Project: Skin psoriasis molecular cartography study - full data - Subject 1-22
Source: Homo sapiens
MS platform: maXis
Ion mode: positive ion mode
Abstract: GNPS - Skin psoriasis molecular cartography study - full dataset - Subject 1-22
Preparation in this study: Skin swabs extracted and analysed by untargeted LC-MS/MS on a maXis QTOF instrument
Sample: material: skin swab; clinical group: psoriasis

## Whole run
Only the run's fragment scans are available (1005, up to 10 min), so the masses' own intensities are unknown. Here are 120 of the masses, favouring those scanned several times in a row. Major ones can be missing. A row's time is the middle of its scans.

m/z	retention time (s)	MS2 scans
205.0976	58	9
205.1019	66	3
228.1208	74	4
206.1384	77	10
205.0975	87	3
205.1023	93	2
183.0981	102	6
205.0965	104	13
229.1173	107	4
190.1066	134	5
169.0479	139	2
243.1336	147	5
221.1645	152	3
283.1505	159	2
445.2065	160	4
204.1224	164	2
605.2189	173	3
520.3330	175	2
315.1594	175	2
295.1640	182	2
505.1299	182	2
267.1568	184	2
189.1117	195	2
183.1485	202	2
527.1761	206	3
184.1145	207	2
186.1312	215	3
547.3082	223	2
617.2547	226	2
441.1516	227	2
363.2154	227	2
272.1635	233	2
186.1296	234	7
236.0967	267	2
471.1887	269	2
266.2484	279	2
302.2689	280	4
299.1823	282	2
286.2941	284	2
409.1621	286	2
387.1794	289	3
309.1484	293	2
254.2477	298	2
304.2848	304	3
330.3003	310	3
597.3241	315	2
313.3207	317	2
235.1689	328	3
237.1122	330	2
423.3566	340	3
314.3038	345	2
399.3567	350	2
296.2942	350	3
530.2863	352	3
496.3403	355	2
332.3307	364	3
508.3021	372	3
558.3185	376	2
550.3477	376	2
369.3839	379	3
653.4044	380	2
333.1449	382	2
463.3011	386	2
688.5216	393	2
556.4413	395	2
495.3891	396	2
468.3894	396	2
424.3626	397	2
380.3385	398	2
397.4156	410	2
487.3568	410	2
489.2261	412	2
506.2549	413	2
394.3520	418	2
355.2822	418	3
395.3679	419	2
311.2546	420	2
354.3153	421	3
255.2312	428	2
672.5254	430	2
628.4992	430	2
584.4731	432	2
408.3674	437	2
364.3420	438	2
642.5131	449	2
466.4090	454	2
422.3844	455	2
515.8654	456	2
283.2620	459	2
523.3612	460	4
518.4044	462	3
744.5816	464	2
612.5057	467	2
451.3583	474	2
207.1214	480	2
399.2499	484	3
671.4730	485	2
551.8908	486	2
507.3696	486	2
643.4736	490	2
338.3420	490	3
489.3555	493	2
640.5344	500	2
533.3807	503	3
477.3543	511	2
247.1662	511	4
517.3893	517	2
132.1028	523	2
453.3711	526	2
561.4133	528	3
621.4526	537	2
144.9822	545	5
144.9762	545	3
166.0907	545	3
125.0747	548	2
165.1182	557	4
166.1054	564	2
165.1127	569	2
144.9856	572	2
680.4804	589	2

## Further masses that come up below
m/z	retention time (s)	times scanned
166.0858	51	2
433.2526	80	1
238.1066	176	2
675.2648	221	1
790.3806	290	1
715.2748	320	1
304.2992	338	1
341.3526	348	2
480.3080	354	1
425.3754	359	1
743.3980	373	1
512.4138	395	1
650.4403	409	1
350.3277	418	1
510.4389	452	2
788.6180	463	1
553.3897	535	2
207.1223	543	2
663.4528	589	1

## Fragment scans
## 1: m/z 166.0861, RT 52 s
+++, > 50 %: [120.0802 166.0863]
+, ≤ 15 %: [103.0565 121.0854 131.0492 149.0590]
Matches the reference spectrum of Phenylalanine. Formula C9H11NO2, ion [M+H]+, structure NC(Cc1ccccc1)C(=O)O. Class: Carboxylic acids and derivatives.
Peak assignments:
- 120.0802 = C8H10N+
- 131.0492 = C9H7O+
- 149.0590 = C9H9O2+
- 166.0863 = precursor

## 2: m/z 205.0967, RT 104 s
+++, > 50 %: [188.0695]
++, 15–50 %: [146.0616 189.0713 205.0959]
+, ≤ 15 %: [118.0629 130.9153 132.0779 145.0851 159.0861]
Neutral formula C11H12N2O2 ([M+H]+); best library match Tryptophan, SMILES NC(Cc1c[nH]c2ccccc12)C(=O)O. Ambiguous: O=C(O)CNCc1c[nH]c2ccccc12 fits too. Belongs to Indoles and derivatives.
Peak assignments:
- 188.0695 = C11H10NO2+
- 205.0959 = precursor

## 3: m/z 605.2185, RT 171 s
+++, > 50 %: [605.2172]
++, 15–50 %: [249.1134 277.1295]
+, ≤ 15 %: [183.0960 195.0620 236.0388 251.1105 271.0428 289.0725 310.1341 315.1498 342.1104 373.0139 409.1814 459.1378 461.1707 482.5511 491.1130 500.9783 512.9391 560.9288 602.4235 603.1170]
[M+Na]+ of C28H38O13; probably Lyoniresinol 9'-glucoside, COc1cc(C2c3c(cc(OC)c(O)c3OC)CC(CO)C2COC2OC(CO)C(O)C(O)C2O)cc(OC)c1O or a near isomer.
Peak assignments:
- 195.0620 = C8H12NaO4+
- 249.1134 = C14H17O4+
- 251.1105 = C10H19O7+
- 277.1295 = C12H21O7+
- 289.0725 = C15H13O6+
- 342.1104 = C19H18O6+•
- 373.0139 = C15H10NaO10+
- 409.1814 = C19H30NaO8+
- 491.1130 = C21H24NaO12+
- 605.2172 = precursor

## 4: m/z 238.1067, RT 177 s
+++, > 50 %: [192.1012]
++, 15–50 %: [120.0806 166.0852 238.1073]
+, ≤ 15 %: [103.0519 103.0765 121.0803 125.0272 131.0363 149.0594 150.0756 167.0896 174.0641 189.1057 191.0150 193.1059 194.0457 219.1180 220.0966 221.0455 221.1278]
[M+H]+ of C12H15NO4; best candidate, uncertain: N-lactoyl-phenylalanine, CC(O)C(=O)NC(Cc1ccccc1)C(=O)O. Likely class: Carboxylic acids and derivatives.
Peak assignments:
- 120.0806 = C8H10N+
- 150.0756 = C5H12NO4+
- 166.0852 = C9H12NO2+
- 192.1012 = C11H14NO2+
- 220.0966 = C12H14NO3+
- 238.1073 = precursor
Possible structures for C12H15NO4 [M+H]+ (probability):
- 0.60 N-lactoyl-phenylalanine, CC(O)C(=O)NC(Cc1ccccc1)C(=O)O
- 0.07 3-hydroxypropionyl phenylalanine, O=C(CCO)NC(Cc1ccccc1)C(=O)O
- 0.33 none of these

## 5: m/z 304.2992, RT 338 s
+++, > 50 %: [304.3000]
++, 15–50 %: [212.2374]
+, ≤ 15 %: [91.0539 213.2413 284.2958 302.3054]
[M]+ of C21H38N: Benzododecinium, CCCCCCCCCCCC[N+](C)(C)Cc1ccccc1, or an isomer much like it. Likely class: Benzene and substituted derivatives.
Peak assignments:
- 91.0539 = C7H7+
- 212.2374 = C14H30N+
- 304.3000 = precursor

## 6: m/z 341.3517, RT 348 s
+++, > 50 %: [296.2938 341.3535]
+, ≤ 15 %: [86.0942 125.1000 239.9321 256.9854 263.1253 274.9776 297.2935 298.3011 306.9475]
Tentatively N-[3-(dimethylamino)propyl]hexadecanamide, CCCCCCCCCCCCCCCC(=O)NCCCN(C)C or a related isomer (C21H44N2O, [M+H]+). A better scan would help confirm this.
Peak assignments:
- 296.2938 = C19H38NO+
- 341.3535 = precursor

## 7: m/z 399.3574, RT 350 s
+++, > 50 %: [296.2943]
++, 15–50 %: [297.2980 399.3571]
[M+H]+ of C23H46N2O3; probably pendecamaine, CCCCCCCCCCCCCCCC(=O)NCCC[N+](C)(C)CC(=O)[O-] or a near isomer. Likely class: Carboxylic acids and derivatives.
Peak assignments:
- 296.2943 = C19H38NO+
- 399.3571 = precursor

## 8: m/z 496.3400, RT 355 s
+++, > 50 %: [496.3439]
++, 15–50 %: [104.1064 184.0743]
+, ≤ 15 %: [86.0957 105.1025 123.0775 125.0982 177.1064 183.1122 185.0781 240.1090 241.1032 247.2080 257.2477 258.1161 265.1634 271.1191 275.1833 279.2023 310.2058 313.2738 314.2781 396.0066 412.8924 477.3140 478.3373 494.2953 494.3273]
[M+H]+ of LPC 16:0, C24H50NO7P (rule-based lipid annotation).
Peak assignments:
- 104.1064 = C5H14NO+
- 257.2477 = C16H33O2+
- 313.2738 = C19H37O3+
- 496.3439 = precursor

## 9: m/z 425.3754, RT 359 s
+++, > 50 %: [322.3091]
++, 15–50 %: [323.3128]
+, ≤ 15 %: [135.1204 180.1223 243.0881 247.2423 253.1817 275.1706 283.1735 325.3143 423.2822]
Tentatively CCCCCCCCC=CCCCCCCCC(=O)NCCC[N+](C)(C)CC(=O)[O-] or a related isomer (C25H48N2O3, [M+H]+). A better scan would help confirm this.
Peak assignments:
- 322.3091 = C21H40NO+

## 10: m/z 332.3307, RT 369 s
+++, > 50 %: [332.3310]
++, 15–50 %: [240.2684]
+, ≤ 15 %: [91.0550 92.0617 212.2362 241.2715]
[M]+ of C23H42N: Benzyl-dimethyl-tetradecylammonium, CCCCCCCCCCCCCC[N+](C)(C)Cc1ccccc1, or an isomer much like it. Likely class: Benzene and substituted derivatives.
Peak assignments:
- 91.0550 = C7H7+
- 240.2684 = C16H34N+
- 332.3310 = precursor

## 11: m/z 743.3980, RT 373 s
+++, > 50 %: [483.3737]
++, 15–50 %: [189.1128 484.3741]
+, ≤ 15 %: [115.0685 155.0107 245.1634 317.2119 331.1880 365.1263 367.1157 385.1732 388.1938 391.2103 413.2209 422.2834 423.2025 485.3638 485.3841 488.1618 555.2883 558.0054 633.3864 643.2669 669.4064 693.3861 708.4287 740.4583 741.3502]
Likely the lipid PI 25:1;O2 (C34H63O15P, [M+H]+).
Peak assignments:
- 155.0107 = C3H8O5P+
- 189.1128 = C9H17O4+
- 317.2119 = C20H29O3+
- 485.3638 = C31H49O4+
- 485.3841 = C28H53O6+
- 555.2883 = C25H48O11P+
- 633.3864 = C32H57O12+
- 643.2669 = C27H48O15P+
- 693.3861 = C30H62O15P+

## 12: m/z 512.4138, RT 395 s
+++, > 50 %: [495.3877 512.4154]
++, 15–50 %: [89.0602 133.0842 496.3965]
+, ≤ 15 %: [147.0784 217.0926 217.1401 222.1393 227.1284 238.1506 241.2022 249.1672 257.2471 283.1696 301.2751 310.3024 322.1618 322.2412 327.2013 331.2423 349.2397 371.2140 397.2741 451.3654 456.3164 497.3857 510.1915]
Tentatively Dodecylheptaglycol, CCCCCCCCCCCCOCCOCCOCCOCCOCCOCCOCCO or a related isomer (C26H54O8, [M+NH4]+). Likely class: Organooxygen compounds. A better scan would help confirm this.
Peak assignments:
- 89.0602 = C4H9O2+
- 227.1284 = C12H19O4+
- 257.2471 = C16H33O2+
- 327.2013 = C14H31O8+
- 451.3654 = C24H51O7+
- 495.3877 = C26H55O8+
- 512.4154 = precursor

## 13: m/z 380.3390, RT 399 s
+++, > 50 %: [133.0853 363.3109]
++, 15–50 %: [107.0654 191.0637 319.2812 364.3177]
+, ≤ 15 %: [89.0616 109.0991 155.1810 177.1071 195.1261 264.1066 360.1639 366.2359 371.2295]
[M+NH4]+ of C20H42O5; probably 3,6,9,12-Tetraoxatetracosan-1-ol, CCCCCCCCCCCCOCCOCCOCCOCCO or a near isomer.
Peak assignments:
- 363.3109 = C20H43O5+

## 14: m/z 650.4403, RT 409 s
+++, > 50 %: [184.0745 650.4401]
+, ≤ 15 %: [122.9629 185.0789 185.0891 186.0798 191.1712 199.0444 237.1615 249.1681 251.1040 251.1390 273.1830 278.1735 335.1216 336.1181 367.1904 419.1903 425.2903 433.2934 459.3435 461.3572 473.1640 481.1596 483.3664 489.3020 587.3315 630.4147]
Likely the lipid PC 25:1;O (C33H64NO9P, [M+H]+).
Peak assignments:
- 237.1615 = C11H26O3P+
- 251.1040 = C10H20O5P+
- 251.1390 = C11H24O4P+
- 273.1830 = C18H25O2+
- 278.1735 = C16H24NO3+
- 336.1181 = C13H23NO7P+
- 367.1904 = C16H32O7P+
- 425.2903 = C24H41O6+
- 483.3664 = C28H51O6+
- 650.4401 = precursor

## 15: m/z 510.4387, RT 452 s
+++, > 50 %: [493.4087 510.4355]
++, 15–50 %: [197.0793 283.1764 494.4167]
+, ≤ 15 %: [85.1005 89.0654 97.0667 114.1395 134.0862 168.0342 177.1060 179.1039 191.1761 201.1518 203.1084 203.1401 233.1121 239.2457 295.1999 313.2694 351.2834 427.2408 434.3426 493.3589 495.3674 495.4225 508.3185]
Tentatively CCCCCCCCCCCCCCCOCCOCCOCCOCCOCCOCCO or a related isomer (C27H56O7, [M+NH4]+). Likely class: Organooxygen compounds. A better scan would help confirm this.
Peak assignments:
- 85.1005 = C6H13+
- 283.1764 = C12H27O7+
- 493.4087 = C27H57O7+
- 510.4355 = precursor

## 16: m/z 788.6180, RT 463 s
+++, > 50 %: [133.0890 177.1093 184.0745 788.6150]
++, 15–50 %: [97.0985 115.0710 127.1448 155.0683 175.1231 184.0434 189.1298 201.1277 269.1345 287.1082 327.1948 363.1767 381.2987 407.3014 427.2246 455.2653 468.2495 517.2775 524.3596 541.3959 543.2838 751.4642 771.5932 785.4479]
PC 36:1, C44H86NO8P, [M+H]+; phosphatidylcholine by its class-specific fragments.
Peak assignments:
- 133.0890 = C9H11N+•
- 201.1277 = C14H17O+
- 381.2987 = C23H41O4+
- 771.5932 = C44H84O8P+
- 788.6150 = precursor

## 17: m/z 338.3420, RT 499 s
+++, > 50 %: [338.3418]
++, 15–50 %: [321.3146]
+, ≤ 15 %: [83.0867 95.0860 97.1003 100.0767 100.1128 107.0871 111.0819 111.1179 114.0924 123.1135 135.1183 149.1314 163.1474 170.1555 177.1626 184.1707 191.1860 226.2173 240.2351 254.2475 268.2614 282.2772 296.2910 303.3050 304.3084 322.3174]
Lipid FA 22:1 amide (C22H43NO, [M+H]+); chains and positions are not fixed.
Peak assignments:
- 83.0867 = C6H11+
- 95.0860 = C7H11+
- 97.1003 = C7H13+
- 100.0767 = C5H10NO+
- 100.1128 = C6H14N+
- 111.1179 = C8H15+
- 114.0924 = C6H12NO+
- 149.1314 = C11H17+
- 163.1474 = C12H19+
- 177.1626 = C13H21+
- 184.1707 = C11H22NO+
- 226.2173 = C14H28NO+
- 254.2475 = C16H32NO+
- 268.2614 = C17H34NO+
- 282.2772 = C18H36NO+
- 303.3050 = C22H39+
- 321.3146 = C22H41O+
- 338.3418 = precursor

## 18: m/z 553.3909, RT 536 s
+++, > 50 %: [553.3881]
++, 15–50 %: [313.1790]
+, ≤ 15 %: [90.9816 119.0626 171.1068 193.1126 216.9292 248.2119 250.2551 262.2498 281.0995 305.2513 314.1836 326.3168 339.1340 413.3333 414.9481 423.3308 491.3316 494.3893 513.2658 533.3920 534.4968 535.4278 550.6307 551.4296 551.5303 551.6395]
Tentatively CCCCCCCCCCCCOC(=O)CCSCCC(=O)OCCCCCCC(O)CCCCC or a related isomer (C30H58O5S, [M+Na]+). This ion alone may not settle the call.
Peak assignments:
- 305.2513 = C17H37O2S+
- 313.1790 = C15H30NaO3S+
- 423.3308 = C26H47O2S+
- 553.3881 = precursor

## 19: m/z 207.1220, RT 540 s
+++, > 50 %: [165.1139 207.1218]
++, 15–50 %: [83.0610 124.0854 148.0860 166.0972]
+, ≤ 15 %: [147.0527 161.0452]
Level 2: C10H11N3O | [M+NH4]+ | CC1CC=NN1C(=O)c1cccnc1 Ambiguous: Azolimine (Cn1c(O)cn(-c2ccccc2)c1=N) fits too. Compound class: Pyridines and derivatives.
Peak assignments:
- 83.0610 = C4H7N2+
- 148.0860 = C8H10N3+
- 165.1139 = C8H13N4+
- 166.0972 = C8H12N3O+
- 207.1218 = precursor

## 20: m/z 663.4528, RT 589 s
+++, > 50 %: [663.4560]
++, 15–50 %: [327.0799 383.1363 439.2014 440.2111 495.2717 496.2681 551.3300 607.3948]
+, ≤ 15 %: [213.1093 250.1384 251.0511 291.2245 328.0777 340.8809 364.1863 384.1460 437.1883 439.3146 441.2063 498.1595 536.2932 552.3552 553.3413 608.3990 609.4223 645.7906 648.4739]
[M+H]+ of C42H63O4P, probably Tris(2,4-di-tert-butylphenyl)phosphate, CC(C)(C)c1ccc(OP(=O)(Oc2ccc(C(C)(C)C)cc2C(C)(C)C)Oc2ccc(C(C)(C)C)cc2C(C)(C)C)c(C(C)(C)C)c1. Likely class: Organic phosphoric acids and derivatives.
Peak assignments:
- 384.1460 = C22H25O4P+•
- 437.1883 = C26H30O4P+
- 439.2014 = C26H32O4P+
- 440.2111 = C26H33O4P+•
- 551.3300 = C34H48O4P+
- 553.3413 = C34H50O4P+
- 607.3948 = C38H56O4P+
- 663.4560 = precursor
Possible structures for C42H63O4P [M+H]+ (probability):
- 0.79 Tris(2,4-di-tert-butylphenyl)phosphate, CC(C)(C)c1ccc(OP(=O)(Oc2ccc(C(C)(C)C)cc2C(C)(C)C)Oc2ccc(C(C)(C)C)cc2C(C)(C)C)c(C(C)(C)C)c1
- 0.21 none of these

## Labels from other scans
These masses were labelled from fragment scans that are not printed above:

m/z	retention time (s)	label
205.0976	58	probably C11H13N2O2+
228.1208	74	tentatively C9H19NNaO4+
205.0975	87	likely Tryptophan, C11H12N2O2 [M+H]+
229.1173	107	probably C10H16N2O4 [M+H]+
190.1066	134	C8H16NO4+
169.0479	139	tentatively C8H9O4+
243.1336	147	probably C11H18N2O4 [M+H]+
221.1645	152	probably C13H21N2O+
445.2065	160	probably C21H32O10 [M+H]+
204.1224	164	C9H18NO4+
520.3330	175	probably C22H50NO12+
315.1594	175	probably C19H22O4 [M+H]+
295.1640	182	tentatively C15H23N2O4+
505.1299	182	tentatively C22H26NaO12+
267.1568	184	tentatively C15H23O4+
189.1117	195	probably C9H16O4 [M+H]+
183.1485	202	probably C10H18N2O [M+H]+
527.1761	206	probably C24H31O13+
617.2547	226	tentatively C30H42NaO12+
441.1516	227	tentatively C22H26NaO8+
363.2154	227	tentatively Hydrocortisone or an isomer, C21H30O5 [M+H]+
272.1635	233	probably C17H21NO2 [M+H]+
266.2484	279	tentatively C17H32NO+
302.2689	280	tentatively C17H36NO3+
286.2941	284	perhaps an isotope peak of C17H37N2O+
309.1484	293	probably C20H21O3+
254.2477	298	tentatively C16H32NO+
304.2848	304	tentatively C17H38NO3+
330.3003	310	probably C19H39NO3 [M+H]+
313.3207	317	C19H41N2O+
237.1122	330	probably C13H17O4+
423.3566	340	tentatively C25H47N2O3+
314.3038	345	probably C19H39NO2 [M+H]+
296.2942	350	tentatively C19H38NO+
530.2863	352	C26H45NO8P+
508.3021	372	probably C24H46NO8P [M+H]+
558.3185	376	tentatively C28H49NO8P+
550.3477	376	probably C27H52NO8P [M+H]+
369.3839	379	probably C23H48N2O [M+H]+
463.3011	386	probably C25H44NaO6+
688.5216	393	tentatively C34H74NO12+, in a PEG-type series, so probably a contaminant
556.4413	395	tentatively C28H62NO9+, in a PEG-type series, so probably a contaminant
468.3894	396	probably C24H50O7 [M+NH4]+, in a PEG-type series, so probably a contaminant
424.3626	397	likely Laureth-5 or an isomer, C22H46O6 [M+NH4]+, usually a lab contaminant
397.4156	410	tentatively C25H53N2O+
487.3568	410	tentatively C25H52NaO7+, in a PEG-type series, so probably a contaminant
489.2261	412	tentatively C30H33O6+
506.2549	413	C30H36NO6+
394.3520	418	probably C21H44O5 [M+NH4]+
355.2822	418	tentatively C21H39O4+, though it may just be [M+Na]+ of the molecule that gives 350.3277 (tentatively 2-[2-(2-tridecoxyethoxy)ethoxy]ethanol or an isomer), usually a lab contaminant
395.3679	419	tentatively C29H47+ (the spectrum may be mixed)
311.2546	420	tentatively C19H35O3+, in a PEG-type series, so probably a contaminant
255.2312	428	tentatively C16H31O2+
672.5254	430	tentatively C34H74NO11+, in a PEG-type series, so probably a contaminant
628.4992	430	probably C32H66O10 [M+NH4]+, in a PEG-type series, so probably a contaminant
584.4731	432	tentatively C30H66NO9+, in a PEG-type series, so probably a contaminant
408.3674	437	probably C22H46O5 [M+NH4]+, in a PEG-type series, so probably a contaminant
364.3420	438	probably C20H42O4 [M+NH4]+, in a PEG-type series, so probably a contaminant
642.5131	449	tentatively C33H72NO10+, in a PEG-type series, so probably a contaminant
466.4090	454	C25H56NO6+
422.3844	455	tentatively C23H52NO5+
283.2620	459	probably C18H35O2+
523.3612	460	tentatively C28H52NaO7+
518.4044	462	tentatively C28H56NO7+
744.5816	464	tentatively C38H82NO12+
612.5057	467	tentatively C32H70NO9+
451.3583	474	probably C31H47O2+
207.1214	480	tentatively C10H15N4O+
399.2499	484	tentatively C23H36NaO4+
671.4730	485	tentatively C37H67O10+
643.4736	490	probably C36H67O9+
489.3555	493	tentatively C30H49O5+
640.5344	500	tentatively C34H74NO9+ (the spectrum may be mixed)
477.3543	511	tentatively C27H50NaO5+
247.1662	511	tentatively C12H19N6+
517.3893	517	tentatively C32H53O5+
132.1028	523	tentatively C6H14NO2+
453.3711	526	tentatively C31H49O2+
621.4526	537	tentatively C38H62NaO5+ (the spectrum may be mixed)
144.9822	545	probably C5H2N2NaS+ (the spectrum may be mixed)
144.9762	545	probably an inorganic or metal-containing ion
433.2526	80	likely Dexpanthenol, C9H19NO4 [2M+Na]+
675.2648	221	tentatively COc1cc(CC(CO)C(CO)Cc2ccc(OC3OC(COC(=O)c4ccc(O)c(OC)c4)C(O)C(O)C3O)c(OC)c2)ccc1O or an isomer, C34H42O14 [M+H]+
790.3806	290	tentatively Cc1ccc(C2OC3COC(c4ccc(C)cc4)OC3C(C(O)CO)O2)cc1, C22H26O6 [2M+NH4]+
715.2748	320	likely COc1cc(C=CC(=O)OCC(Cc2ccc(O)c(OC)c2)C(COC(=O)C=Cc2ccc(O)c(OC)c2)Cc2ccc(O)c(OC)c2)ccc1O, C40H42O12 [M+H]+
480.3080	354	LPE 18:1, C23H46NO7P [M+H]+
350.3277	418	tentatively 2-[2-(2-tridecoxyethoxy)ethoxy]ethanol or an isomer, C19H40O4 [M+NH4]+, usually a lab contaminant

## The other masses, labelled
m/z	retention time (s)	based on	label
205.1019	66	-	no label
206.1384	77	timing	probably [M+H]+ of the molecule that gives 433.2526 (likely Dexpanthenol)
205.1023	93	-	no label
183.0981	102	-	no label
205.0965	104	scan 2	putatively Tryptophan or an isomer, C11H12N2O2 [M+H]+
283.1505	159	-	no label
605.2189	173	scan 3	likely Lyoniresinol 9'-glucoside or an isomer, C28H38O13 [M+Na]+
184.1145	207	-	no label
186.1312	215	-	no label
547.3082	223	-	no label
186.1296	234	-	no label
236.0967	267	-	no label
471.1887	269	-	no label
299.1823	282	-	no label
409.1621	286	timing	probably [M+Na]+ of the molecule that gives 790.3806 (C22H26O6)
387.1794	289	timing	probably [M+H]+ of the molecule that gives 790.3806 (C22H26O6)
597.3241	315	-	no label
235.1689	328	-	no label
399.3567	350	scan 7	likely pendecamaine or an isomer, C23H46N2O3 [M+H]+, usually a lab contaminant
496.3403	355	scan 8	LPC 16:0, C24H50NO7P [M+H]+
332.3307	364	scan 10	Benzyl-dimethyl-tetradecylammonium or an isomer, C23H42N [M]+, usually a lab contaminant
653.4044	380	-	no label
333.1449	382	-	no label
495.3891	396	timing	probably [M+H]+ of the molecule that gives 512.4138 (tentatively Dodecylheptaglycol or an isomer), usually a lab contaminant
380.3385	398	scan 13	likely 3,6,9,12-Tetraoxatetracosan-1-ol or an isomer, C20H42O5 [M+NH4]+, usually a lab contaminant
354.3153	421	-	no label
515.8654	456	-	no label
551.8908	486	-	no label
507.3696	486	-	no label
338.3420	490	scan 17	FA 22:1 amide, C22H43NO [M+H]+, usually a lab contaminant
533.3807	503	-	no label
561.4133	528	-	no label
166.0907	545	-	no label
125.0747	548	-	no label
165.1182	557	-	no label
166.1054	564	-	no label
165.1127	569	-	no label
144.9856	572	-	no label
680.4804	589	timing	probably [M+NH4]+ of the molecule that gives 663.4528 (likely Tris(2,4-di-tert-butylphenyl)phosphate), usually a lab contaminant
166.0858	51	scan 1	putatively Phenylalanine, C9H11NO2 [M+H]+
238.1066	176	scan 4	tentatively N-lactoyl-phenylalanine, C12H15NO4 [M+H]+
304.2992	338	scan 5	Benzododecinium or an isomer, C21H38N [M]+, usually a lab contaminant
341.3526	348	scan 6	tentatively N-[3-(dimethylamino)propyl]hexadecanamide or an isomer, C21H44N2O [M+H]+, usually a lab contaminant
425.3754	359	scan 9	tentatively CCCCCCCCC=CCCCCCCCC(=O)NCCC[N+](C)(C)CC(=O)[O-] or an isomer, C25H48N2O3 [M+H]+, usually a lab contaminant
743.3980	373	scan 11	likely PI 25:1;O2, C34H63O15P [M+H]+
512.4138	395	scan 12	tentatively Dodecylheptaglycol or an isomer, C26H54O8 [M+NH4]+, usually a lab contaminant
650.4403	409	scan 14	likely PC 25:1;O, C33H64NO9P [M+H]+
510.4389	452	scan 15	tentatively CCCCCCCCCCCCCCCOCCOCCOCCOCCOCCOCCO or an isomer, C27H56O7 [M+NH4]+, usually a lab contaminant
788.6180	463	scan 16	PC 36:1, C44H86NO8P [M+H]+
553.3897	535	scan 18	tentatively CCCCCCCCCCCCOC(=O)CCSCCC(=O)OCCCCCCC(O)CCCCC or an isomer, C30H58O5S [M+Na]+, usually a lab contaminant
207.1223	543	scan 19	putatively CC1CC=NN1C(=O)c1cccnc1 or an isomer, C10H11N3O [M+NH4]+
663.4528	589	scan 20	likely Tris(2,4-di-tert-butylphenyl)phosphate, C42H63O4P [M+H]+, usually a lab contaminant

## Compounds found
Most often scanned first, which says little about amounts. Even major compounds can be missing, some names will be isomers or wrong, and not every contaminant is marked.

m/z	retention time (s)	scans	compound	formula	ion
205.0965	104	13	putatively Tryptophan or an isomer	C11H12N2O2	[M+H]+
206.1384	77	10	likely Dexpanthenol	C9H19NO4	probably [M+H]+
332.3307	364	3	Benzyl-dimethyl-tetradecylammonium or an isomer, usually a lab contaminant	C23H42N	[M]+
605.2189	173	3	likely Lyoniresinol 9'-glucoside or an isomer	C28H38O13	[M+Na]+
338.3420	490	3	FA 22:1 amide, usually a lab contaminant	C22H43NO	[M+H]+
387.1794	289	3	tentatively Cc1ccc(C2OC3COC(c4ccc(C)cc4)OC3C(C(O)CO)O2)cc1	C22H26O6	probably [M+H]+
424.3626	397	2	likely Laureth-5 or an isomer, usually a lab contaminant	C22H46O6	[M+NH4]+
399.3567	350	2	likely pendecamaine or an isomer, usually a lab contaminant	C23H46N2O3	[M+H]+
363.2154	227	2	tentatively Hydrocortisone or an isomer	C21H30O5	[M+H]+
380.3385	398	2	likely 3,6,9,12-Tetraoxatetracosan-1-ol or an isomer, usually a lab contaminant	C20H42O5	[M+NH4]+
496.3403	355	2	LPC 16:0	C24H50NO7P	[M+H]+
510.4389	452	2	tentatively CCCCCCCCCCCCCCCOCCOCCOCCOCCOCCOCCO or an isomer, usually a lab contaminant	C27H56O7	[M+NH4]+
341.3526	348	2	tentatively N-[3-(dimethylamino)propyl]hexadecanamide or an isomer, usually a lab contaminant	C21H44N2O	[M+H]+
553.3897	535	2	tentatively CCCCCCCCCCCCOC(=O)CCSCCC(=O)OCCCCCCC(O)CCCCC or an isomer, usually a lab contaminant	C30H58O5S	[M+Na]+
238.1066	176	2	tentatively N-lactoyl-phenylalanine	C12H15NO4	[M+H]+
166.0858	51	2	putatively Phenylalanine	C9H11NO2	[M+H]+
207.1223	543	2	putatively CC1CC=NN1C(=O)c1cccnc1 or an isomer	C10H11N3O	[M+NH4]+
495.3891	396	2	tentatively Dodecylheptaglycol or an isomer, usually a lab contaminant	C26H54O8	probably [M+H]+
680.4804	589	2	likely Tris(2,4-di-tert-butylphenyl)phosphate, usually a lab contaminant	C42H63O4P	probably [M+NH4]+
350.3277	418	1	tentatively 2-[2-(2-tridecoxyethoxy)ethoxy]ethanol or an isomer, usually a lab contaminant	C19H40O4	[M+NH4]+
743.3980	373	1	likely PI 25:1;O2	C34H63O15P	[M+H]+
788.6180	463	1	PC 36:1	C44H86NO8P	[M+H]+
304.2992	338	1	Benzododecinium or an isomer, usually a lab contaminant	C21H38N	[M]+
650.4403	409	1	likely PC 25:1;O	C33H64NO9P	[M+H]+
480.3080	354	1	LPE 18:1	C23H46NO7P	[M+H]+
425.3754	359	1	tentatively CCCCCCCCC=CCCCCCCCC(=O)NCCC[N+](C)(C)CC(=O)[O-] or an isomer, usually a lab contaminant	C25H48N2O3	[M+H]+
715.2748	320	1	likely COc1cc(C=CC(=O)OCC(Cc2ccc(O)c(OC)c2)C(COC(=O)C=Cc2ccc(O)c(OC)c2)Cc2ccc(O)c(OC)c2)ccc1O	C40H42O12	[M+H]+
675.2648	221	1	tentatively COc1cc(CC(CO)C(CO)Cc2ccc(OC3OC(COC(=O)c4ccc(O)c(OC)c4)C(O)C(O)C3O)c(OC)c2)ccc1O or an isomer	C34H42O14	[M+H]+